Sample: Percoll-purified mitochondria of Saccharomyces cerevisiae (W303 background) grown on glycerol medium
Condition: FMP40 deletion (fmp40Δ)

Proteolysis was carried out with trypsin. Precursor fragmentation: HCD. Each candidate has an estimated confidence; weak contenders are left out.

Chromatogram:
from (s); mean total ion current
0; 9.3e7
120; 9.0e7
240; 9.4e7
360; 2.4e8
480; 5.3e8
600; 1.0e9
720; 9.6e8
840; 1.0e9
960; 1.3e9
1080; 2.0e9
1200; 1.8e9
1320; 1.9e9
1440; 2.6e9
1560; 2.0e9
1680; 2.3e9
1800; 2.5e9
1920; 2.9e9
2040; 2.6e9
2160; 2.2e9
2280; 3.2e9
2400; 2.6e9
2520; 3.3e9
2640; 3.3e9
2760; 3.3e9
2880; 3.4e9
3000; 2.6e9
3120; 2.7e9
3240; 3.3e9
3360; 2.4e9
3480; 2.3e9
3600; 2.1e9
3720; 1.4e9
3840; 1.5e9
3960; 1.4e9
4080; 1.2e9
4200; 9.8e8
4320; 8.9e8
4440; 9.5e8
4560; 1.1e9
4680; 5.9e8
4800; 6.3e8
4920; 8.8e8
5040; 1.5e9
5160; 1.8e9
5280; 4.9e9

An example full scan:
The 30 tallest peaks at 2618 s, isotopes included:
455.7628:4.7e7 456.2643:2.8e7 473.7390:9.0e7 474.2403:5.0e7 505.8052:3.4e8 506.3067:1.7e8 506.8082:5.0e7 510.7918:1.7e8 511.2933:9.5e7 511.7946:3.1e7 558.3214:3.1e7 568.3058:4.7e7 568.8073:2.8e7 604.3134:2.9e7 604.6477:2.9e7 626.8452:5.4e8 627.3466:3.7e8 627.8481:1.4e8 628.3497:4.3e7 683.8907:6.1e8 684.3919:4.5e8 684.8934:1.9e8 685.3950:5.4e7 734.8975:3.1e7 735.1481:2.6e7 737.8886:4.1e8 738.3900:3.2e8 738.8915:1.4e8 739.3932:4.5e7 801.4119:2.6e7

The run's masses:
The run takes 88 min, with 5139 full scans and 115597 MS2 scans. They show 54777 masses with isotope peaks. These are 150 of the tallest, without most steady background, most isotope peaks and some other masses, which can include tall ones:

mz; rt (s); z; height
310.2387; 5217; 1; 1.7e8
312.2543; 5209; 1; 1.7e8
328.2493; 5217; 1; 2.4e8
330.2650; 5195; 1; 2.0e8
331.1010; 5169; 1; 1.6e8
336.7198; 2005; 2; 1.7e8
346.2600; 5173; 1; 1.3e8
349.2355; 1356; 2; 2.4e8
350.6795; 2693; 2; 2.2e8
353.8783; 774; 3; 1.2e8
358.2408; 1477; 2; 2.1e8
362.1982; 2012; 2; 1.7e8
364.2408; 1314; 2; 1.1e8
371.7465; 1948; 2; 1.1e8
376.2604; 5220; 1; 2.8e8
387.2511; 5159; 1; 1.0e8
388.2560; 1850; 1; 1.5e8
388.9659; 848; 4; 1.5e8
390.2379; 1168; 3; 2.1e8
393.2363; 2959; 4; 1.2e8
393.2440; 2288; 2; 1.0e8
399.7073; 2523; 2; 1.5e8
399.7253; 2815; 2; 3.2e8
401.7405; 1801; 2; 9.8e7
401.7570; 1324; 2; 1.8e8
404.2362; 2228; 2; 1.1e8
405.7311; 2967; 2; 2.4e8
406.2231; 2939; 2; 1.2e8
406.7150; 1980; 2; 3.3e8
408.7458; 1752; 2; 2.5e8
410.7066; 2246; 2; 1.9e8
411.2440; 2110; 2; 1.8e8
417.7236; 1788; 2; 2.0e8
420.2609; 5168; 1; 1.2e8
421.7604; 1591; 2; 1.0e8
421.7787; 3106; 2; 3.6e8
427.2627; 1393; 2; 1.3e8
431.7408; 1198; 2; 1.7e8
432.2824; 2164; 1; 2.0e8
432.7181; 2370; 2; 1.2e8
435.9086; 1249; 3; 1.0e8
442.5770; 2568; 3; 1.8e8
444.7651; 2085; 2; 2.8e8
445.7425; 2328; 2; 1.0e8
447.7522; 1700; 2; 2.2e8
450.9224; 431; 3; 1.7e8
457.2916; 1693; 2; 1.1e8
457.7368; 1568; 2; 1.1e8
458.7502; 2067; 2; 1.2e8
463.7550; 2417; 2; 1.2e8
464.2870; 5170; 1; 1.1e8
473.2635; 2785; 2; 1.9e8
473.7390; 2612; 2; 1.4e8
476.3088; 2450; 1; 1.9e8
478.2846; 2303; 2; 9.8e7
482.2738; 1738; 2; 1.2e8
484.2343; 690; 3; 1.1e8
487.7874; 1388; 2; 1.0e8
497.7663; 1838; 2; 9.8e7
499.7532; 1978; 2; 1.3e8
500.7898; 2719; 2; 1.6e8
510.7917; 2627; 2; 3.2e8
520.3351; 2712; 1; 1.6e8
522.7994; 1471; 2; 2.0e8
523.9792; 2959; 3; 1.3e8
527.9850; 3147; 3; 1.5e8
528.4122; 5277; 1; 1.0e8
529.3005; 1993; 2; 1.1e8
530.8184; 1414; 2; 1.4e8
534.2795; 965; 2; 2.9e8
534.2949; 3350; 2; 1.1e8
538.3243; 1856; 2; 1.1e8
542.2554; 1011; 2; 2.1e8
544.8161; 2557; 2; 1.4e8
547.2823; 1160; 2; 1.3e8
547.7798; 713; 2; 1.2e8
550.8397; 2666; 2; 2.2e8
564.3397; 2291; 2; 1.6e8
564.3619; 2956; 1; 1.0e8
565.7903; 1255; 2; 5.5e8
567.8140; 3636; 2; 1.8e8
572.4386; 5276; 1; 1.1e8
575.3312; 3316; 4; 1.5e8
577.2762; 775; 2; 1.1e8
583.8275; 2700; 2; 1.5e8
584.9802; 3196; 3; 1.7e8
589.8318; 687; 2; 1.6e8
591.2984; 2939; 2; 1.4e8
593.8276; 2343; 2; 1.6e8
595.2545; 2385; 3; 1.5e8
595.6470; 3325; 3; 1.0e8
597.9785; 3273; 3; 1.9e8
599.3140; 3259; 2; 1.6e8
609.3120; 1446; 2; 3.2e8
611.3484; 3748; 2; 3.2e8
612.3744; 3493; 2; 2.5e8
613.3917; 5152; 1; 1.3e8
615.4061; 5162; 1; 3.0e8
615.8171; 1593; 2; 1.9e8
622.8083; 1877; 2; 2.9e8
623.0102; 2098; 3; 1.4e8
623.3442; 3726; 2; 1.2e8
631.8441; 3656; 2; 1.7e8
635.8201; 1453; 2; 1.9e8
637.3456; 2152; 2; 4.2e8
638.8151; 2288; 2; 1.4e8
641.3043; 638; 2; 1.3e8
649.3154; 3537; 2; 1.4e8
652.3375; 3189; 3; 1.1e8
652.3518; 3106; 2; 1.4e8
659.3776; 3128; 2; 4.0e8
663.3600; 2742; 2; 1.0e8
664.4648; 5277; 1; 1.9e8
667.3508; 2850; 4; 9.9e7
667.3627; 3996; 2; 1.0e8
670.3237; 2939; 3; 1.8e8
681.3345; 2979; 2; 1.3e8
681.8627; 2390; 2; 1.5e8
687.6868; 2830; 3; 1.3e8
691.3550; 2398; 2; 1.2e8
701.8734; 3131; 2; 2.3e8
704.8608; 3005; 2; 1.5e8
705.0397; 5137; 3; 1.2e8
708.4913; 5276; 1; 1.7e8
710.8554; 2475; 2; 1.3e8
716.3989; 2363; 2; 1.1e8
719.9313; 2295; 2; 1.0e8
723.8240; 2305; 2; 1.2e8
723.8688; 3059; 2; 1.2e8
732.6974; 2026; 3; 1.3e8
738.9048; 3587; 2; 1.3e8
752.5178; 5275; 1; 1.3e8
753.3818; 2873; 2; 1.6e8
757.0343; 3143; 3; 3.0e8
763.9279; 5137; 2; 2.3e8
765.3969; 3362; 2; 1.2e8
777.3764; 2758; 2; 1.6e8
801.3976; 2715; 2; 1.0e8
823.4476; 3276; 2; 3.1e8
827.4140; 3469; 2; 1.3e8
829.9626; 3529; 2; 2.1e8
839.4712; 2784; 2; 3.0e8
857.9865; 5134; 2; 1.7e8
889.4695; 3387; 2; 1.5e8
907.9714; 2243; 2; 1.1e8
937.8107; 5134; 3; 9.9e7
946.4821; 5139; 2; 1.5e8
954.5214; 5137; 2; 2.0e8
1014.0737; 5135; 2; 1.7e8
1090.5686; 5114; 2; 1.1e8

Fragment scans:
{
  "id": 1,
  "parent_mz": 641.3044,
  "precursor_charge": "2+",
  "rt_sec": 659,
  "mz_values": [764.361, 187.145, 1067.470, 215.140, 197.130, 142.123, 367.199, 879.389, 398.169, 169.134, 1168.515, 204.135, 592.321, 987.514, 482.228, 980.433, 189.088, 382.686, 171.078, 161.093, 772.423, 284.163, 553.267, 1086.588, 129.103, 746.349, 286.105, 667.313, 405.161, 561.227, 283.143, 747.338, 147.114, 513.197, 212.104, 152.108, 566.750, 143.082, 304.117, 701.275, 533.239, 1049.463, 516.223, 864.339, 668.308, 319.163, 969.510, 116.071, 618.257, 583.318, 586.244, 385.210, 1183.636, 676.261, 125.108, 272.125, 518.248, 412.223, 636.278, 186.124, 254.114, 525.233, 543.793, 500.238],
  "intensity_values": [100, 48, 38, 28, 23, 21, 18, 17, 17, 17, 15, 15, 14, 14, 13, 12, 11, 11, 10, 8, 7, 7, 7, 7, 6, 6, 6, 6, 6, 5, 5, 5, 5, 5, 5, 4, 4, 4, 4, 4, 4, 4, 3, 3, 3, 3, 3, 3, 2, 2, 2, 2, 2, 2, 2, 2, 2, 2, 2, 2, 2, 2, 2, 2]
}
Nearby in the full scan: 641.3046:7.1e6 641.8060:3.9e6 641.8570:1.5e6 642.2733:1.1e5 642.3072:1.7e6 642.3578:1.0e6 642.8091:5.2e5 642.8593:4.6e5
Peak identities:
147.114 y1
204.135 y2
367.199 y3
482.228 y4
553.267 y5
667.313 y6
764.361 y7
382.686 y7^2+
879.389 y8
980.433 y9
1067.470 y10
1168.515 y11
215.140 b2
518.248 b5
129.103 y1-H2O
186.124 y2-H2O
746.349 y7-H2O
747.338 y7-NH3
1049.463 y10-H2O
525.233 y10-H2O^2+
197.130 b2-H2O
284.163 b3-H2O
385.210 b4-H2O
500.238 b5-H2O
187.145 a2
161.093 int TS-CO
171.078 int TS-H2O
189.088 int TS
212.104 int PN
283.143 int PNA
286.105 int STD-H2O
304.117 int STD
398.169 int DPNA
405.161 int TSTD
618.257 int PNADYG
Putative peptide: ITSTDPNADYGK [near certain]

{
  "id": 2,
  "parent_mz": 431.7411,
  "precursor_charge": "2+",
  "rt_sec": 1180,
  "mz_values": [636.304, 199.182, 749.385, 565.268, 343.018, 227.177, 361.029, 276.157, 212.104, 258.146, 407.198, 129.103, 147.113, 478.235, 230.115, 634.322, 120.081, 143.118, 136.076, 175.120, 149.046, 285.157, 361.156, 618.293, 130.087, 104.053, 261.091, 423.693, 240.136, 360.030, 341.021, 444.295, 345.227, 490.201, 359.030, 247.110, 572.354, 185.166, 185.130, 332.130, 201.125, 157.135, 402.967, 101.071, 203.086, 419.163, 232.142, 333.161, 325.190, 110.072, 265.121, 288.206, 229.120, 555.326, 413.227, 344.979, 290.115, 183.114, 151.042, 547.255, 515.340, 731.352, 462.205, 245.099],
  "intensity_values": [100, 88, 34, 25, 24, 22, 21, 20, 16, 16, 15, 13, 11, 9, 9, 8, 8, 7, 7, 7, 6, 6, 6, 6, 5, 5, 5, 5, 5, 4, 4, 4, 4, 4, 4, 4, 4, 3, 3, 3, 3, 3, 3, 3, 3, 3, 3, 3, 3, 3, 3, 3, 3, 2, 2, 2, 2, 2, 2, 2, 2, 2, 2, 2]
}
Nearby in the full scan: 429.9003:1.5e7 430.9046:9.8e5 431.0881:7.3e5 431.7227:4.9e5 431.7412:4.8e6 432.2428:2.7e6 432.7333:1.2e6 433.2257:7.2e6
Peak identities:
147.113 y1
276.157 y2
407.198 y3
478.235 y4
565.268 y5
636.304 y6
749.385 y7
227.177 b2
129.103 y1-H2O
130.087 y1-NH3
258.146 y2-H2O
547.255 y5-H2O
618.293 y6-H2O
199.182 a2
157.135 int LA-CO
185.130 int LA
203.086 int AM
212.104 int ASA-H2O
230.115 int ASA
261.091 int ME
332.130 int AME
361.156 int ASAM
419.163 int SAME
104.053 M immonium
Putative peptide: LLASAMEK [near certain]

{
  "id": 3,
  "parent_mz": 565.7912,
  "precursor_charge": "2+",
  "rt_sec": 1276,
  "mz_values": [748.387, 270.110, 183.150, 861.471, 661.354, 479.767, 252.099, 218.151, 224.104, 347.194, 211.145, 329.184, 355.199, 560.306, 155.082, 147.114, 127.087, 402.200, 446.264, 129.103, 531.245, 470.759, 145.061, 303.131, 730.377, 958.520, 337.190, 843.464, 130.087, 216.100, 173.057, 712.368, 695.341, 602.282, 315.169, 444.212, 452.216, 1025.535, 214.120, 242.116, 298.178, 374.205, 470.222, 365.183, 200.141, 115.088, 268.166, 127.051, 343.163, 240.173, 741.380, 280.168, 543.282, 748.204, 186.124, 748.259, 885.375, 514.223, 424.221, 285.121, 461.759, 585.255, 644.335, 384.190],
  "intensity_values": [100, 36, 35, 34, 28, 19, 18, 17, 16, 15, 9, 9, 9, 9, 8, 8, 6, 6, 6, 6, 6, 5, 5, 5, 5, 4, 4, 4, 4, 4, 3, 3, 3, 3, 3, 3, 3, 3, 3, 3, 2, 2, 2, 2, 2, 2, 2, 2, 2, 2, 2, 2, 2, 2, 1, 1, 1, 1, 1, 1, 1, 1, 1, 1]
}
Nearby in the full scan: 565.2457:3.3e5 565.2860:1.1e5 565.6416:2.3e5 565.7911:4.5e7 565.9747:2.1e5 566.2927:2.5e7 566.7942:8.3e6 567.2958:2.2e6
Peak identities:
147.114 y1
218.151 y2
347.194 y3
446.264 y4
560.306 y5
661.354 y6
748.387 y7
861.471 y8
958.520 y9
479.767 y9^2+
173.057 b2
270.110 b3
470.222 b5
129.103 y1-H2O
130.087 y1-NH3
200.141 y2-H2O
329.184 y3-H2O
543.282 y5-NH3
644.335 y6-NH3
730.377 y7-H2O
843.464 y8-H2O
470.759 y9-H2O^2+
252.099 b3-H2O
365.183 b4-H2O
452.216 b5-H2O
145.061 a2
242.116 a3
127.087 int GP-CO
155.082 int GP
183.150 int PL-CO
186.124 int NV-CO
211.145 int PL
214.120 int NV
216.100 int TN
268.166 int GPL
280.168 int PLS-H2O
285.121 int STN-H2O
298.178 int PLS
303.131 int STN
315.169 int TNV
343.163 int NVE
355.199 int GPLS
402.200 int STNV
444.212 int TNVE
Putative peptide: DGPLSTNVEAK [near certain]

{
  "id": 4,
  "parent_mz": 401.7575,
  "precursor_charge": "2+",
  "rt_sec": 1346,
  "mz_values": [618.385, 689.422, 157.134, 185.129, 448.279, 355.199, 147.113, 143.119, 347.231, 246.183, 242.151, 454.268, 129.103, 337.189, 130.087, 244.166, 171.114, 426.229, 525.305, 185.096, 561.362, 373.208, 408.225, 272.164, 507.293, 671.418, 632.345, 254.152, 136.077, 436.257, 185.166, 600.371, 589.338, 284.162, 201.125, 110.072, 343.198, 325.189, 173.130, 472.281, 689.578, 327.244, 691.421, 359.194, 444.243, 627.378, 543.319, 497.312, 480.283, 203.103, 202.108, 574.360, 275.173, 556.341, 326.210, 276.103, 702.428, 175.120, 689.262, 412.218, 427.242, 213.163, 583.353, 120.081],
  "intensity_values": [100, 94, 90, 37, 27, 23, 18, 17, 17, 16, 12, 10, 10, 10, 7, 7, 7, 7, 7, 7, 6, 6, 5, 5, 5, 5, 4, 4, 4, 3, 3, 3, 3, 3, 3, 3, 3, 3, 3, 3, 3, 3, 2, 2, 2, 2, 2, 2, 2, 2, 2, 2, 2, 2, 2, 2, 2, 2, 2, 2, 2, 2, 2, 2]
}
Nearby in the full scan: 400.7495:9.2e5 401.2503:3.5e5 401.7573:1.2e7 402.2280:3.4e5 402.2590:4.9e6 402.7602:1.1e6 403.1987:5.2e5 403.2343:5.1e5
Peak identities:
147.113 y1
246.183 y2
347.231 y3
448.279 y4
561.362 y5
618.385 y6
689.422 y7
185.129 b2
242.151 b3
129.103 y1-H2O
130.087 y1-NH3
600.371 y6-H2O
671.418 y7-H2O
157.134 a2
143.119 int GI-CO
171.114 int GI
173.130 int TV-CO
201.125 int TV
203.103 int TT
254.152 int GIT-H2O
272.164 int GIT
343.198 int AGIT
373.208 int GITT
Putative peptide: LAGITTVK [near certain]

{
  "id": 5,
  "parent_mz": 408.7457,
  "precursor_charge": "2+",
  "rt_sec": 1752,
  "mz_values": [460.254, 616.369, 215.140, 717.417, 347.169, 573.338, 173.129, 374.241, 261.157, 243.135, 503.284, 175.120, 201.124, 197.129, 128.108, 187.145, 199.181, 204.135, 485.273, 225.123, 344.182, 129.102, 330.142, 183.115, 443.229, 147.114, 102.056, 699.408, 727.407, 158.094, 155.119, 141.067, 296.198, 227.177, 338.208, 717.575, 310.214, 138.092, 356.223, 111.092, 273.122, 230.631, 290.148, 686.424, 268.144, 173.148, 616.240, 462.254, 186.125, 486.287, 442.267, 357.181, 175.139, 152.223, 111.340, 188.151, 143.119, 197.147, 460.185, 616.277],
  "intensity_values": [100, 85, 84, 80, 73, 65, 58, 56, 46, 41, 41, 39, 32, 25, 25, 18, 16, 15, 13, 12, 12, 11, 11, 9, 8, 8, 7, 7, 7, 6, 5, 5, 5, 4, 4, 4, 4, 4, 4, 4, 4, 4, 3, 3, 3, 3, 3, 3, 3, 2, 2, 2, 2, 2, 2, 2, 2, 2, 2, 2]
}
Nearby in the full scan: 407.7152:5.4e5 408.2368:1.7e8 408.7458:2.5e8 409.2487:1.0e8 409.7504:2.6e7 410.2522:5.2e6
Peak identities:
147.114 y1
204.135 y2
261.157 y3
374.241 y4
503.284 y5
616.369 y6
717.417 y7
201.124 b2
129.102 y1-H2O
186.125 y2-H2O
485.273 y5-H2O
699.408 y7-H2O
183.115 b2-H2O
296.198 b3-H2O
173.129 a2
187.145 int TL-CO
197.129 int TL-H2O
215.140 int TL
225.123 int LE-H2O
243.135 int LE
344.182 int TLE
357.181 int ELGG
102.056 E immonium
188.151 int TL-CO isotope
Putative peptide: VTLELGGK [near certain]

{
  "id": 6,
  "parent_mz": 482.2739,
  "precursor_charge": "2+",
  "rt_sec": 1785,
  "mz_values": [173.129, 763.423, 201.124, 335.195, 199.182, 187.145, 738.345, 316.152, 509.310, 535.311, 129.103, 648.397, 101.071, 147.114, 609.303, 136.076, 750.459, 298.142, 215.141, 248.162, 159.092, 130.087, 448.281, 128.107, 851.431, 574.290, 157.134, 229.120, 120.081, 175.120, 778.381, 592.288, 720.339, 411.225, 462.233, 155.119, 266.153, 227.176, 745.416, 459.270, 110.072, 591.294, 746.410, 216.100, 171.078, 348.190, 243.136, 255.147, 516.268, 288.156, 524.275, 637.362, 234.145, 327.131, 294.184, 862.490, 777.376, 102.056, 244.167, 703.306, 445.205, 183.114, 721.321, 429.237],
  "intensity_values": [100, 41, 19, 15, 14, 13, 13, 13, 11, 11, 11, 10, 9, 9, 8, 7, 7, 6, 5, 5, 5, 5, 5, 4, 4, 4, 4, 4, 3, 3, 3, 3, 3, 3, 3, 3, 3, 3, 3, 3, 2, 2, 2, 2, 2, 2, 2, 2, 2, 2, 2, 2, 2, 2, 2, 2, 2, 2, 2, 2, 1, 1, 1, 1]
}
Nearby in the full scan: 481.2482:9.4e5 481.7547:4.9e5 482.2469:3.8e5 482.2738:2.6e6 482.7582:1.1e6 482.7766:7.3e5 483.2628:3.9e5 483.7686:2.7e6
Peak identities:
147.114 y1
248.162 y2
335.195 y3
448.281 y4
535.311 y5
648.397 y6
763.423 y7
862.490 y8
201.124 b2
316.152 b3
429.237 b4
516.268 b5
129.103 y1-H2O
130.087 y1-NH3
745.416 y7-H2O
183.114 b2-H2O
298.142 b3-H2O
411.225 b4-H2O
173.129 a2
288.156 a3
229.120 int DL
Putative peptide: TVDLSISTK [near certain]

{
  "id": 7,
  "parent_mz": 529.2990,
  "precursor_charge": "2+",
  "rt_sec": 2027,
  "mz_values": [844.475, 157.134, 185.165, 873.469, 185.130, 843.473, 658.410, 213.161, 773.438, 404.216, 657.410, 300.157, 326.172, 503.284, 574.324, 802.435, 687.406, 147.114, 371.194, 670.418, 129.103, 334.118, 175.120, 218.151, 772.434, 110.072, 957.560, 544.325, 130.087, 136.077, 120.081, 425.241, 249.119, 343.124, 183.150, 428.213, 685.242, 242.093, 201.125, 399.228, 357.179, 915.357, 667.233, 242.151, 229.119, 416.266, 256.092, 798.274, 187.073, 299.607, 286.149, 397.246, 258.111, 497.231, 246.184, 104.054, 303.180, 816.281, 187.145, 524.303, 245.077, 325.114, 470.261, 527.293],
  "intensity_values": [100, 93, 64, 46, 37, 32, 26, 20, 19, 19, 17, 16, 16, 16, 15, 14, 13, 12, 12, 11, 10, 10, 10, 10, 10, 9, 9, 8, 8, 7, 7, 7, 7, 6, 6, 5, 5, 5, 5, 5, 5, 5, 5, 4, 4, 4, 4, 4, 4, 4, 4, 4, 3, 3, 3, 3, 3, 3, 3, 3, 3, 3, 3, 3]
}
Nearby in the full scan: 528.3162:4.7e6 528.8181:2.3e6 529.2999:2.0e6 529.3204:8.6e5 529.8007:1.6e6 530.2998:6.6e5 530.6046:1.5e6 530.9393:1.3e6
Peak identities:
147.114 y1
218.151 y2
404.216 y4
503.284 y5
574.324 y6
687.406 y7
802.435 y8
873.469 y9
185.130 b2
371.194 b4
129.103 y1-H2O
130.087 y1-NH3
201.125 y2-NH3
157.134 a2
258.111 int GEA
300.157 int IAD
357.179 int AVGE
399.228 int DLAV
Putative peptide: AIADLAVGEAK [near certain]

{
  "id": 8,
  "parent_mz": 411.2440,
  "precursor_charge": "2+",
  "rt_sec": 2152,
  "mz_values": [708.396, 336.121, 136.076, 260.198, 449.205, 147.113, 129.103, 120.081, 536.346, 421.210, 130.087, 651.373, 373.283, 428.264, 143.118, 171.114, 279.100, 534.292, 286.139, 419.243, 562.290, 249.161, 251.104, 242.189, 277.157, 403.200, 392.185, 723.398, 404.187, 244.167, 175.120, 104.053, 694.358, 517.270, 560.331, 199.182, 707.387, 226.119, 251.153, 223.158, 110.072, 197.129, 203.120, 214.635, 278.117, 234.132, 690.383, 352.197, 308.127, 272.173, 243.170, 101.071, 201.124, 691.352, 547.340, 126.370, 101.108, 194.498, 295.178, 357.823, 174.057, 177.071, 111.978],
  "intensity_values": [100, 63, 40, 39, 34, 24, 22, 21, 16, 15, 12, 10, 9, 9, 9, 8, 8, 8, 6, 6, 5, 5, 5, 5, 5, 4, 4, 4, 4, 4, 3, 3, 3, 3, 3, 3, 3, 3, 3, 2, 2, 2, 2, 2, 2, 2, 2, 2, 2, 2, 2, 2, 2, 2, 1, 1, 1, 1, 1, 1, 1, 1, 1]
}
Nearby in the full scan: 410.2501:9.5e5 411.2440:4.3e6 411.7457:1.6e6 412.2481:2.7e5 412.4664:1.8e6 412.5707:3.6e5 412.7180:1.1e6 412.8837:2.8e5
Peak identities:
147.113 y1
260.198 y2
373.283 y3
536.346 y4
651.373 y5
708.396 y6
171.114 b2
286.139 b3
449.205 b4
562.290 b5
129.103 y1-H2O
130.087 y1-NH3
242.189 y2-H2O
243.170 y2-NH3
690.383 y6-H2O
143.118 a2
421.210 a4
534.292 a5
249.161 int YI-CO
251.104 int DY-CO
277.157 int YI
279.100 int DY
336.121 int GDY
392.185 int DYI
101.108 K immonium
136.076 Y immonium
Putative peptide: IGDYILK [near certain]

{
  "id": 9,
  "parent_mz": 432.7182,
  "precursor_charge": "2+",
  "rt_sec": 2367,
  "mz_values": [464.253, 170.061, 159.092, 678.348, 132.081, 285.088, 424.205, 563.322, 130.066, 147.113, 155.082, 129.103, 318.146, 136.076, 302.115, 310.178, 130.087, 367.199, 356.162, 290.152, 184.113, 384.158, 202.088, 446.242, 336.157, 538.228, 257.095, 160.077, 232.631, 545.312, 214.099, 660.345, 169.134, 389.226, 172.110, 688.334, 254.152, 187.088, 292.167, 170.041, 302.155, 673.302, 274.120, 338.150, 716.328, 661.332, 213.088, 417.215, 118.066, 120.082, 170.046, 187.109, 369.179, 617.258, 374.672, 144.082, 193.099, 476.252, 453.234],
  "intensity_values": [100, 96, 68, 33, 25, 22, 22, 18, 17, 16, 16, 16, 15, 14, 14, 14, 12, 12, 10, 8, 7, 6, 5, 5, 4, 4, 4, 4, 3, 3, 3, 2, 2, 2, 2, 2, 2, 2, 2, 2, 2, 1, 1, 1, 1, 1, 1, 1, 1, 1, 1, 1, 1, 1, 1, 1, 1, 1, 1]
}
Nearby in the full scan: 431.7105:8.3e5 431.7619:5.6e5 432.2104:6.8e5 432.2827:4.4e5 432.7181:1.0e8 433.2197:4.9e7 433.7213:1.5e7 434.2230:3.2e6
Peak identities:
147.113 y1
310.178 y2
367.199 y3
464.253 y4
232.631 y4^2+
563.322 y5
678.348 y6
302.115 b2
129.103 y1-H2O
130.087 y1-NH3
292.167 y2-H2O
446.242 y4-H2O
660.345 y6-H2O
274.120 a2
424.205 p-NH3^2+
155.082 int PG
254.152 int VPG
318.146 int PGY
369.179 int DVPG
417.215 int VPGY
136.076 Y immonium
159.092 W immonium
Putative peptide: WDVPGYK [near certain]

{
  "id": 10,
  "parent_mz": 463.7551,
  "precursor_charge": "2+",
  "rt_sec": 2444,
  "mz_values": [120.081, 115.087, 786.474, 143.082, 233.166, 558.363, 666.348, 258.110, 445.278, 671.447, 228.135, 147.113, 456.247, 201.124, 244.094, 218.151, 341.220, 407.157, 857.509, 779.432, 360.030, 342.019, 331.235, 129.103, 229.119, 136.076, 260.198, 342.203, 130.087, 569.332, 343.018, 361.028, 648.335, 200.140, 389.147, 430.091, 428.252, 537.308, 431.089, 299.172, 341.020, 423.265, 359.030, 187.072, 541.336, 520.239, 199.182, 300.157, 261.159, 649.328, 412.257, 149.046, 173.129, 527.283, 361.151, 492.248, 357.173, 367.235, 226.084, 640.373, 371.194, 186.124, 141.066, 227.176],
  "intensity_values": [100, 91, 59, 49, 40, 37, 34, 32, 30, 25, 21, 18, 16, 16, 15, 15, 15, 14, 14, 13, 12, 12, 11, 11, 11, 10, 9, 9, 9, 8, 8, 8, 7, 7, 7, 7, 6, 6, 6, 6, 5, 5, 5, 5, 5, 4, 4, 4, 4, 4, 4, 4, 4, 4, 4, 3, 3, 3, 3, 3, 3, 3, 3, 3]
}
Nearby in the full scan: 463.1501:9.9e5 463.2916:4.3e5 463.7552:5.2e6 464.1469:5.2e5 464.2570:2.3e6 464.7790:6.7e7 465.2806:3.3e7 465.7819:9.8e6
Peak identities:
147.113 y1
260.198 y2
423.265 y3
537.308 y4
666.348 y5
779.432 y6
261.159 b2
129.103 y1-H2O
130.087 y1-NH3
648.335 y5-H2O
649.328 y5-NH3
233.166 a2
389.147 int ENY-H2O
407.157 int ENY
520.239 int IENY
120.081 F immonium
136.076 Y immonium
Putative peptide: FIENYLK [near certain]

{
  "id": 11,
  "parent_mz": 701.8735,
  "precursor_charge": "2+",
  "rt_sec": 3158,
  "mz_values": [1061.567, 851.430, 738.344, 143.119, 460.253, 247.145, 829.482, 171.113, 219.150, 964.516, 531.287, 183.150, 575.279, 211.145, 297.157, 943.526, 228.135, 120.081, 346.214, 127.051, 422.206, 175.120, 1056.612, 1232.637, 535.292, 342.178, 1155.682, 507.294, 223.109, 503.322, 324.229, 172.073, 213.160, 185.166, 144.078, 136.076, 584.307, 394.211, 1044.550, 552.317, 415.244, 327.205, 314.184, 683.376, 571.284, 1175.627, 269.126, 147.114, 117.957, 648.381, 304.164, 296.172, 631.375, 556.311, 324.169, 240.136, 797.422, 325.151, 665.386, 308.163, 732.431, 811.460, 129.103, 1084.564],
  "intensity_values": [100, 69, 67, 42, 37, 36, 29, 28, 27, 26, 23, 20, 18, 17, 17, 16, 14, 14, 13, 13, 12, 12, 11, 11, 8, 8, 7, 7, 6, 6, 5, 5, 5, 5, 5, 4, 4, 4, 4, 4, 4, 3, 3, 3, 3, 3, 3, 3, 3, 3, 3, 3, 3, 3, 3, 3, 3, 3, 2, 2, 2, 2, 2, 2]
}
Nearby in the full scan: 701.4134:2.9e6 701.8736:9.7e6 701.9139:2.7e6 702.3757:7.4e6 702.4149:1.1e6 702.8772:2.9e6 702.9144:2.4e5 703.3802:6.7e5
Peak identities:
175.120 y1
304.164 y2
460.253 y4
575.279 y5
738.344 y6
851.430 y7
964.516 y8
1061.567 y9
531.287 y9^2+
1232.637 y11
171.113 b2
228.135 b3
342.178 b4
552.317 b6
1044.550 y9-NH3
324.169 b4-H2O
325.151 b4-NH3
422.206 b5-NH3
535.292 b6-NH3
648.381 b7-NH3
143.119 a2
314.184 a4
144.078 int GN-CO
172.073 int GN
183.150 int PL-CO
211.145 int PL
269.126 int GNP
324.229 int PLL
136.076 Y immonium
Putative peptide: GLGNPLLYDGVER [near certain]
Likely interfering peptide: FVVLNPTQSGLVK [z=2] - y1 147.114, b2 247.145, b3 346.214, y5 503.322, y7 732.431, y8 829.482, y9 943.526, y10 1056.612, y11 1155.682

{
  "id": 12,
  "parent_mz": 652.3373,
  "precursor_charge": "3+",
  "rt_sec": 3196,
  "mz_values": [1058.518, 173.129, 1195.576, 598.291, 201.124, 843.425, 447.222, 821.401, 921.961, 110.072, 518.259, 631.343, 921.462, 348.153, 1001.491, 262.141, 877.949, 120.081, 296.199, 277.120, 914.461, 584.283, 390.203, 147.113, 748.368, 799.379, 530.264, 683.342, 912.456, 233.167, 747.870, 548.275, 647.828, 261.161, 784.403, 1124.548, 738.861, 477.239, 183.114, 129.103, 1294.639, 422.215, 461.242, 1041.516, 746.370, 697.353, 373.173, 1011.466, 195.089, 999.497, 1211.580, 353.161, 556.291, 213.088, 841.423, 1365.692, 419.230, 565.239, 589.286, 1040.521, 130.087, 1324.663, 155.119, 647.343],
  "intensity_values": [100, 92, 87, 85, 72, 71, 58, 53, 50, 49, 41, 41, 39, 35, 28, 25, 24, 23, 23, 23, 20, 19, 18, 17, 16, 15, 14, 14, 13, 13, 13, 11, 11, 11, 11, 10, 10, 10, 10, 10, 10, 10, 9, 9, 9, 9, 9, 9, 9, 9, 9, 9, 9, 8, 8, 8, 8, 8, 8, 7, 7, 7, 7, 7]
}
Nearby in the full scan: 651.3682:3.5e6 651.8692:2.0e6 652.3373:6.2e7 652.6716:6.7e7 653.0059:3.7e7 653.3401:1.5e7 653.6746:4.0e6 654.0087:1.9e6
Peak identities:
147.113 y1
262.141 y2
390.203 y3
447.222 y4
518.259 y5
631.343 y6
746.370 y7
843.425 y8
422.215 y8^2+
914.461 y9
1001.491 y10
1058.518 y11
1195.576 y12
598.291 y12^2+
1294.639 y13
647.828 y13^2+
1365.692 y14
683.342 y14^2+
747.870 y15^2+
821.401 y16^2+
877.949 y17^2+
921.462 y18^2+
201.124 b2
1324.663 b13
129.103 y1-H2O
130.087 y1-NH3
373.173 y3-NH3
589.286 y12-H2O^2+
738.861 y15-H2O^2+
912.456 y18-H2O^2+
183.114 b2-H2O
296.199 b3-H2O
173.129 a2
195.089 int HG
213.088 int PD
233.167 int IF-CO
261.161 int IF
277.120 int FE
353.161 int HGSA
461.242 int IFEA
477.239 int SIFE
110.072 H immonium
120.081 F immonium
748.368 y15^2+ isotope
921.961 y18^2+ isotope
Putative peptide: ISIFEAVHGSAPDIAGQDK [near certain]

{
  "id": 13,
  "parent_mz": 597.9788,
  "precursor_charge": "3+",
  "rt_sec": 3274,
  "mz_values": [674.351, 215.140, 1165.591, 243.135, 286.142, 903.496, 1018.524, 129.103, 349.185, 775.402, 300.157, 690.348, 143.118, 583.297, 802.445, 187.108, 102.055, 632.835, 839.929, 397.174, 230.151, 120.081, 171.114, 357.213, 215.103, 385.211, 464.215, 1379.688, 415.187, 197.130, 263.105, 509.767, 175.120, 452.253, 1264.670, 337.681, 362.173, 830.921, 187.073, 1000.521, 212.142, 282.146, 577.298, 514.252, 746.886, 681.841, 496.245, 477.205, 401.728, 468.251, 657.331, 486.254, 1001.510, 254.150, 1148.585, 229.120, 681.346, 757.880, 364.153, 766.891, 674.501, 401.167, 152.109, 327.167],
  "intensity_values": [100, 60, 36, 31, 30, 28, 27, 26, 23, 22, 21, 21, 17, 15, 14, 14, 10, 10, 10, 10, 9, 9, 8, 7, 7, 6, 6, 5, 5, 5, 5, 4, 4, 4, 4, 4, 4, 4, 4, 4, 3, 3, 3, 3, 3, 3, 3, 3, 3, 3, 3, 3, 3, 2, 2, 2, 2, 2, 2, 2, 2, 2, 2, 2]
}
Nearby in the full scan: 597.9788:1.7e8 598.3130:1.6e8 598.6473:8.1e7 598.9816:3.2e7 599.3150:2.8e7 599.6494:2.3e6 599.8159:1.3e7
Peak identities:
175.120 y1
349.185 y3
464.215 y4
577.298 y5
674.351 y6
337.681 y6^2+
802.445 y7
401.728 y7^2+
903.496 y8
452.253 y8^2+
1018.524 y9
509.767 y9^2+
1165.591 y10
583.297 y10^2+
1264.670 y11
632.835 y11^2+
1379.688 y12
690.348 y12^2+
746.886 y13^2+
775.402 y14^2+
839.929 y15^2+
243.135 b2
300.157 b3
657.331 y6-NH3
1000.521 y9-H2O
1001.510 y9-NH3
681.346 y12-H2O^2+
681.841 y12-NH3^2+
766.891 y14-NH3^2+
830.921 y15-H2O^2+
282.146 b3-H2O
215.140 a2
143.118 int GI-CO
171.114 int GI
187.073 int EG
187.108 int DV-CO
212.142 int TK-H2O
215.103 int DV
229.120 int ID
230.151 int TK
263.105 int FD
286.142 int GID
362.173 int DVF
364.153 int FDT
385.211 int GIDV
415.187 int EGID
477.205 int DVFD
102.055 E immonium
120.081 F immonium
Putative peptide: LEGIDVFDTKPLDSSR [near certain]

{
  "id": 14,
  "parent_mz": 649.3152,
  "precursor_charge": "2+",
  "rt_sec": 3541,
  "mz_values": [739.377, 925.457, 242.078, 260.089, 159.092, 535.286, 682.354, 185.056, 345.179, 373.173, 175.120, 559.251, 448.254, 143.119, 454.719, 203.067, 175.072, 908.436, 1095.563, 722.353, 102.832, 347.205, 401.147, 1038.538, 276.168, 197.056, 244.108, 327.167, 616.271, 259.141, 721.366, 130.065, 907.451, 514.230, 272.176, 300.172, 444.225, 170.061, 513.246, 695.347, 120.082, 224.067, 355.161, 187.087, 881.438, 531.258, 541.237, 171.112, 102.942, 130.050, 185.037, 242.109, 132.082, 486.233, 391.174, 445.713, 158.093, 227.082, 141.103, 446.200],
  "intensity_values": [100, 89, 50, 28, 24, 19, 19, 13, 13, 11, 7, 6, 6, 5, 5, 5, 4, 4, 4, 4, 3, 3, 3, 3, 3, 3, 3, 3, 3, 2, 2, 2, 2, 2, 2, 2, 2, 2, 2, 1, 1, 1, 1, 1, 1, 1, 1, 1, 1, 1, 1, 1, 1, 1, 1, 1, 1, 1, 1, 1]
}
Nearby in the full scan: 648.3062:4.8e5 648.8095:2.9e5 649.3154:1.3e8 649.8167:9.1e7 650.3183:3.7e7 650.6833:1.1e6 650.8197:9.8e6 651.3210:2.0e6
Peak identities:
175.120 y1
276.168 y2
347.205 y3
448.254 y4
535.286 y5
682.354 y6
739.377 y7
925.457 y8
1038.538 y9
1095.563 y10
203.067 b2
260.089 b3
373.173 b4
559.251 b5
616.271 b6
158.093 y1-NH3
259.141 y2-NH3
721.366 y7-H2O
722.353 y7-NH3
907.451 y8-H2O
908.436 y8-NH3
454.719 y8-NH3^2+
185.056 b2-H2O
242.078 b3-H2O
355.161 b4-H2O
541.237 b5-H2O
175.072 a2
345.179 a4
531.258 a5
143.119 int GL-CO
171.112 int GL
244.108 int WG
272.176 int LW-CO
300.172 int LW
444.225 int SGLW
120.082 F immonium
159.092 W immonium
Putative peptide: DSGLWGFSTATR [near certain]

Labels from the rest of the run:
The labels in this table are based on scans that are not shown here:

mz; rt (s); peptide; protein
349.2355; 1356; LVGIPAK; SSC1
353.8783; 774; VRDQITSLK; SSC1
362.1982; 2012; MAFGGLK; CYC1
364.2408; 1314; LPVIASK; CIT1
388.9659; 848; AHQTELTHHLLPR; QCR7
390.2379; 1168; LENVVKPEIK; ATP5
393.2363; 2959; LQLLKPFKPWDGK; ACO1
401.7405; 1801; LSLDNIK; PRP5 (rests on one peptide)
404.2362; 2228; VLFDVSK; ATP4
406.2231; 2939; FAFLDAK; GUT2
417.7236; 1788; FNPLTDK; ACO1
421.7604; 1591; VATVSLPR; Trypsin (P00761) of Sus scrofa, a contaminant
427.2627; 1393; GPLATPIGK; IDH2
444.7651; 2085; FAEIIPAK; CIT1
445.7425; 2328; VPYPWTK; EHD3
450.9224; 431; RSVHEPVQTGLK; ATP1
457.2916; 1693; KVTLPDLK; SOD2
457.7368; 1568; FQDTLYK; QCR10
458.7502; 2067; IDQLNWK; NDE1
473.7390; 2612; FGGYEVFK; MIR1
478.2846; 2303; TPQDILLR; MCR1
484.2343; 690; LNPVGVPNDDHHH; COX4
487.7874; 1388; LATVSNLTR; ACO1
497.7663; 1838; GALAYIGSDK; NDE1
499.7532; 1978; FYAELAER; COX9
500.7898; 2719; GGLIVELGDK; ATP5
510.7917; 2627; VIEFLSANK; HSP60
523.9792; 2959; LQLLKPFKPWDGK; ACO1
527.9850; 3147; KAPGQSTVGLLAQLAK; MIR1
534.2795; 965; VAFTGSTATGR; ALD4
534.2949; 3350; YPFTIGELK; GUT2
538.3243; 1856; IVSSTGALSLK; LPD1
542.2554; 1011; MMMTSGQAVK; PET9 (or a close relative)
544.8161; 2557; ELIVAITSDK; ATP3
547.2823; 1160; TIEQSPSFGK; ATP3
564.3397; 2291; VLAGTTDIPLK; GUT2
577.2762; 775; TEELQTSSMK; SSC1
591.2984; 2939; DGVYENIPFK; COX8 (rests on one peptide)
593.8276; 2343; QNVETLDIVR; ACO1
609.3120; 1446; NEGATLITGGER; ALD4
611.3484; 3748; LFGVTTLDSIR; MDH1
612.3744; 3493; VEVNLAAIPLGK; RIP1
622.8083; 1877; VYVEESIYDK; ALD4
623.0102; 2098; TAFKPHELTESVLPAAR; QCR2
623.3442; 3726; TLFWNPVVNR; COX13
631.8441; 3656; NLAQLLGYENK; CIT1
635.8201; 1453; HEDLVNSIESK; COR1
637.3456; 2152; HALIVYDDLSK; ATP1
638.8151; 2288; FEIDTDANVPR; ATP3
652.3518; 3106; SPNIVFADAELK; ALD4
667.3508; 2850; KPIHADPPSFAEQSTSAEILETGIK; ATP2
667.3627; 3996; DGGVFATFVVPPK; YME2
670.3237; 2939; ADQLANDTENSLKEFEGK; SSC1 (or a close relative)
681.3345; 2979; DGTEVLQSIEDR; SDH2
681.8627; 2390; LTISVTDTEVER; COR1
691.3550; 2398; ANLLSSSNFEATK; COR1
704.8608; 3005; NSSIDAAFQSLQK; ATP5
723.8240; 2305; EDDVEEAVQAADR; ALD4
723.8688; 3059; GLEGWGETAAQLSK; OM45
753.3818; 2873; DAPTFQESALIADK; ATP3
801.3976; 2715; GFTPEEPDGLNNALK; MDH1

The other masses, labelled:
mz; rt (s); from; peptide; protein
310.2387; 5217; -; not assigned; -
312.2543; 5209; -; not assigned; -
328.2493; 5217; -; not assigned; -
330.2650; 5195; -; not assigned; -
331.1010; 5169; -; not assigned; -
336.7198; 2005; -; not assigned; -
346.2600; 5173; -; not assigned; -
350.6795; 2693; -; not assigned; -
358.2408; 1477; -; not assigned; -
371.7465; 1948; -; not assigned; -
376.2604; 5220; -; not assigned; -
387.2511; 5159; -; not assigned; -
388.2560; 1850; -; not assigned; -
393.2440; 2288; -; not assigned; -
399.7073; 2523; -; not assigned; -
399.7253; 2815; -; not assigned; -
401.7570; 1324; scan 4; LAGITTVK; ACO1
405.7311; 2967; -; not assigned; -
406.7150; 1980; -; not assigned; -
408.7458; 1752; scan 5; VTLELGGK; ALD4 (or a close relative)
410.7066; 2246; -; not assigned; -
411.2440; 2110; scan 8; IGDYILK; QCR7
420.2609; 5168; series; likely an ethoxylated polymer, one of a series with steps of C2H4O; -
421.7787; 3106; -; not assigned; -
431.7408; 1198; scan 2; LLASAMEK; HSP60
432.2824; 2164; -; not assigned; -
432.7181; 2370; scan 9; WDVPGYK; ATP7
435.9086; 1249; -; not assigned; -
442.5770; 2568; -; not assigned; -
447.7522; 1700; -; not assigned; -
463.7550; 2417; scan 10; FIENYLK; ATP19
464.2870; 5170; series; likely an ethoxylated polymer, one of a series with steps of C2H4O; -
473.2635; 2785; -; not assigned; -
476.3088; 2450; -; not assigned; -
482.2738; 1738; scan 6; TVDLSISTK; ATP5
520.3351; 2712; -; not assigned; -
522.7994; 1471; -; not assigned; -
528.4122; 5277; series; likely an ethoxylated polymer, one of a series with steps of C2H4O; -
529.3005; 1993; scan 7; AIADLAVGEAK; NDE1
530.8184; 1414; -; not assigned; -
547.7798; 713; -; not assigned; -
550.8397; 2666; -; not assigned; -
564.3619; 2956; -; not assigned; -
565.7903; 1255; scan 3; DGPLSTNVEAK; POR1
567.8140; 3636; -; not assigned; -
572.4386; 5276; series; likely an ethoxylated polymer, one of a series with steps of C2H4O; -
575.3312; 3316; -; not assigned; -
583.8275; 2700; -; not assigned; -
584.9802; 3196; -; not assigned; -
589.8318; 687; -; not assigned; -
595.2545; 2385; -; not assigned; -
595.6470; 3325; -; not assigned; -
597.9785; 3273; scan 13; LEGIDVFDTKPLDSSR; COX4
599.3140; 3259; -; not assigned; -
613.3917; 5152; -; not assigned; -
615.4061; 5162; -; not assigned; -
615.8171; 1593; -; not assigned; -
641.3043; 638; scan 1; ITSTDPNADYGK; CIT1
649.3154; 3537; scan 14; DSGLWGFSTATR; COR1
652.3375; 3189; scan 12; ISIFEAVHGSAPDIAGQDK; IDH2
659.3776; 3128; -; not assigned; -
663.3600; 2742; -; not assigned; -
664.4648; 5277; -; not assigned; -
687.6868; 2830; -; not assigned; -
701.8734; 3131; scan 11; GLGNPLLYDGVER; QCR2
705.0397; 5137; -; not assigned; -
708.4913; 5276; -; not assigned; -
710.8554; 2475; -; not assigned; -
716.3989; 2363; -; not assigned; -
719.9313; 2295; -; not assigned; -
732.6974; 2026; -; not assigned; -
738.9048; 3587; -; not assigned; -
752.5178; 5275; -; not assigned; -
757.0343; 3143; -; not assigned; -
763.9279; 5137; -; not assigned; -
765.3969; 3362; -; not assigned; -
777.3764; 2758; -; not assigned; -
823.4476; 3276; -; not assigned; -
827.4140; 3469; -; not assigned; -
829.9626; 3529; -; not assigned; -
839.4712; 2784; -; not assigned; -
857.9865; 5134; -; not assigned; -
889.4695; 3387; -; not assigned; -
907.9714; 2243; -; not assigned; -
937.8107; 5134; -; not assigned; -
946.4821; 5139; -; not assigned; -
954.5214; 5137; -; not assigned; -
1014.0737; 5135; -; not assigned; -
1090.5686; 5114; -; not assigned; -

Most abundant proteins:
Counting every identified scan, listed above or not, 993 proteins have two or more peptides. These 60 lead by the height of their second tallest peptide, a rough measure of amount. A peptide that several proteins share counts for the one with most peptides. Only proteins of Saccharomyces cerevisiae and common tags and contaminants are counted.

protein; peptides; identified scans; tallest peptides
Non-selective voltage-gated ion channel 1 (POR1, P04840); 46; 603; 1.1e9 8.9e8 8.8e8
ATP synthase subunit beta, mitochondrial (ATP2, P00830); 59; 738; 8.2e8 6.7e8 6.6e8
ATP synthase subunit alpha, mitochondrial (ATP1, P07251); 62; 607; 6.7e8 6.4e8 6.1e8
Potassium-activated aldehyde dehydrogenase, mitochondrial (ALD4, P46367); 62; 282; 5.2e8 5.0e8 3.6e8
ADP,ATP carrier protein 2 (PET9, P18239); 29; 350; 7.5e8 4.5e8 4.3e8
Ketol-acid reductoisomerase, mitochondrial (ILV5, P06168); 44; 346; 4.7e8 4.4e8 3.0e8
Heat shock protein 60, mitochondrial (HSP60, P19882); 51; 375; 3.8e8 3.7e8 3.5e8
Import motor subunit, mitochondrial (SSC1, P0CS90); 59; 503; 4.0e8 3.2e8 3.2e8
Malate dehydrogenase, mitochondrial (MDH1, P17505); 40; 231; 3.2e8 2.8e8 2.6e8
Aconitate hydratase, mitochondrial (ACO1, P19414); 59; 324; 2.6e8 2.5e8 2.0e8
Citrate synthase, mitochondrial (CIT1, P00890); 42; 329; 2.8e8 2.4e8 2.1e8
Cytochrome b-c1 complex subunit 2, mitochondrial (QCR2, P07257); 41; 235; 2.4e8 2.3e8 2.3e8
10 kDa heat shock protein, mitochondrial (HSP10, P38910); 7; 68; 2.4e8 2.3e8 1.5e8
ATP synthase subunit 5, mitochondrial (ATP5, P09457); 23; 142; 2.6e8 2.1e8 1.6e8
Cytochrome b-c1 complex subunit 1, mitochondrial (COR1, P07256); 50; 235; 2.0e8 2.0e8 2.0e8
Cytochrome b-c1 complex subunit Rieske, mitochondrial (RIP1, P08067); 23; 104; 2.5e8 1.9e8 7.4e7
Cytochrome c oxidase subunit 4, mitochondrial (COX4, P04037); 14; 55; 1.9e8 1.9e8 1.1e8
Mitochondrial phosphate carrier protein (MIR1, P23641); 28; 120; 3.5e8 1.8e8 1.6e8
Isocitrate dehydrogenase [NAD] subunit 1, mitochondrial (IDH1, P28834); 24; 135; 1.7e8 1.7e8 1.6e8
Cytochrome b-c1 complex subunit 7, mitochondrial (QCR7, P00128); 16; 74; 1.8e8 1.7e8 1.5e8
Cytochrome c isoform 1 (CYC1, P00044); 12; 73; 4.4e8 1.7e8 7.5e7
2-isopropylmalate synthase (LEU4, P06208); 38; 165; 1.9e8 1.5e8 1.4e8
Superoxide dismutase [Mn], mitochondrial (SOD2, P00447); 14; 75; 1.7e8 1.5e8 1.4e8
Acetyl-CoA hydrolase (ACH1, P32316); 45; 256; 1.5e8 1.4e8 1.0e8
ATP synthase subunit gamma, mitochondrial (ATP3, P38077); 21; 98; 1.6e8 1.4e8 1.4e8
Succinate dehydrogenase [ubiquinone] flavoprotein subunit, mitochondrial (SDH1, Q00711); 39; 175; 1.4e8 1.3e8 9.1e7
Succinate--CoA ligase [ADP-forming] subunit alpha, mitochondrial (LSC1, P53598); 27; 96; 1.5e8 1.3e8 1.0e8
Isocitrate dehydrogenase [NAD] subunit 2, mitochondrial (IDH2, P28241); 15; 65; 1.4e8 1.3e8 1.1e8
ATP synthase subunit 4, mitochondrial (ATP4, P05626); 16; 64; 1.7e8 1.3e8 1.1e8
Glycerol-3-phosphate dehydrogenase, mitochondrial (GUT2, P32191); 49; 263; 1.6e8 1.2e8 1.1e8
Succinate dehydrogenase [ubiquinone] iron-sulfur subunit, mitochondrial (SDH2, P21801); 23; 86; 1.3e8 1.2e8 9.8e7
ATP synthase subunit d, mitochondrial (ATP7, P30902); 19; 75; 1.8e8 1.2e8 1.0e8
ATP synthase subunit f, mitochondrial (ATP17, Q06405); 6; 36; 1.7e8 1.2e8 8.3e7
2-oxoglutarate dehydrogenase, mitochondrial (KGD1, P20967); 68; 260; 1.1e8 1.1e8 1.0e8
Dihydrolipoyl dehydrogenase, mitochondrial (LPD1, P09624); 45; 202; 1.1e8 1.1e8 1.0e8
External NADH-ubiquinone oxidoreductase 1, mitochondrial (NDE1, P40215); 47; 146; 1.2e8 1.1e8 9.8e7
Fumarate hydratase, mitochondrial (FUM1, P08417); 26; 124; 1.2e8 1.1e8 9.1e7
Pyruvate dehydrogenase E1 component subunit beta, mitochondrial (PDB1, P32473); 20; 61; 1.3e8 1.1e8 1.1e8
Elongation factor Tu, mitochondrial (TUF1, P02992); 38; 195; 1.3e8 1.0e8 9.4e7
Dihydrolipoyllysine-residue acetyltransferase component of pyruvate dehydrogenase complex, mitochondrial (LAT1, P12695); 24; 98; 1.1e8 1.0e8 9.7e7
Pyruvate dehydrogenase E1 component subunit alpha, mitochondrial (PDA1, P16387); 27; 141; 1.0e8 9.6e7 6.1e7
Mitochondrial outer membrane protein OM45 (OM45, P16547); 41; 146; 1.2e8 9.5e7 9.2e7
Protein MMF1, mitochondrial (MMF1, P40185); 8; 48; 1.0e8 9.4e7 8.4e7
ATP synthase subunit epsilon, mitochondrial (ATP15, P21306); 5; 19; 1.2e8 9.4e7 1.3e7
Branched-chain-amino-acid aminotransferase, mitochondrial (BAT1, P38891); 30; 110; 1.3e8 9.1e7 8.8e7
Dihydrolipoyllysine-residue succinyltransferase component of 2-oxoglutarate dehydrogenase complex, mitochondrial (KGD2, P19262); 21; 128; 1.4e8 9.0e7 7.7e7
Succinate--CoA ligase [ADP-forming] subunit beta, mitochondrial (LSC2, P53312); 29; 116; 1.1e8 9.0e7 8.7e7
Peroxiredoxin PRX1, mitochondrial (PRX1, P34227); 15; 76; 9.1e7 8.7e7 7.1e7
Cytochrome c1, heme protein, mitochondrial (CYT1, P07143); 13; 81; 1.3e8 8.6e7 5.5e7
Alcohol dehydrogenase 3, mitochondrial (ADH3, P07246); 19; 82; 1.2e8 8.5e7 6.7e7
ATP synthase subunit g, mitochondrial (ATP20, Q12233); 3; 24; 1.3e8 8.0e7 5.4e7
Acetolactate synthase catalytic subunit, mitochondrial (ILV2, P07342); 45; 174; 8.9e7 7.9e7 7.4e7
Mitochondrial acidic protein MAM33 (MAM33, P40513); 8; 30; 1.1e8 7.9e7 2.7e7
Cytochrome c oxidase subunit 2 (COX2, P00410); 6; 27; 9.1e7 7.6e7 6.6e7
L-lactate dehydrogenase (cytochrome) (CYB2, P00175); 38; 138; 9.3e7 7.5e7 6.8e7
Rotenone-insensitive NADH-ubiquinone oxidoreductase, mitochondrial (NDI1, P32340); 38; 153; 7.5e7 7.0e7 6.8e7
Cytochrome c oxidase subunit 6, mitochondrial (COX6, P00427); 12; 41; 1.6e8 7.0e7 7.0e7
Dihydroxy-acid dehydratase, mitochondrial (ILV3, P39522); 38; 174; 7.1e7 6.8e7 6.1e7
ARS-binding factor 2, mitochondrial (ABF2, Q02486); 20; 57; 7.0e7 6.8e7 3.3e7
Peptidyl-prolyl cis-trans isomerase C, mitochondrial (CPR3, P25719); 12; 44; 6.9e7 6.8e7 4.5e7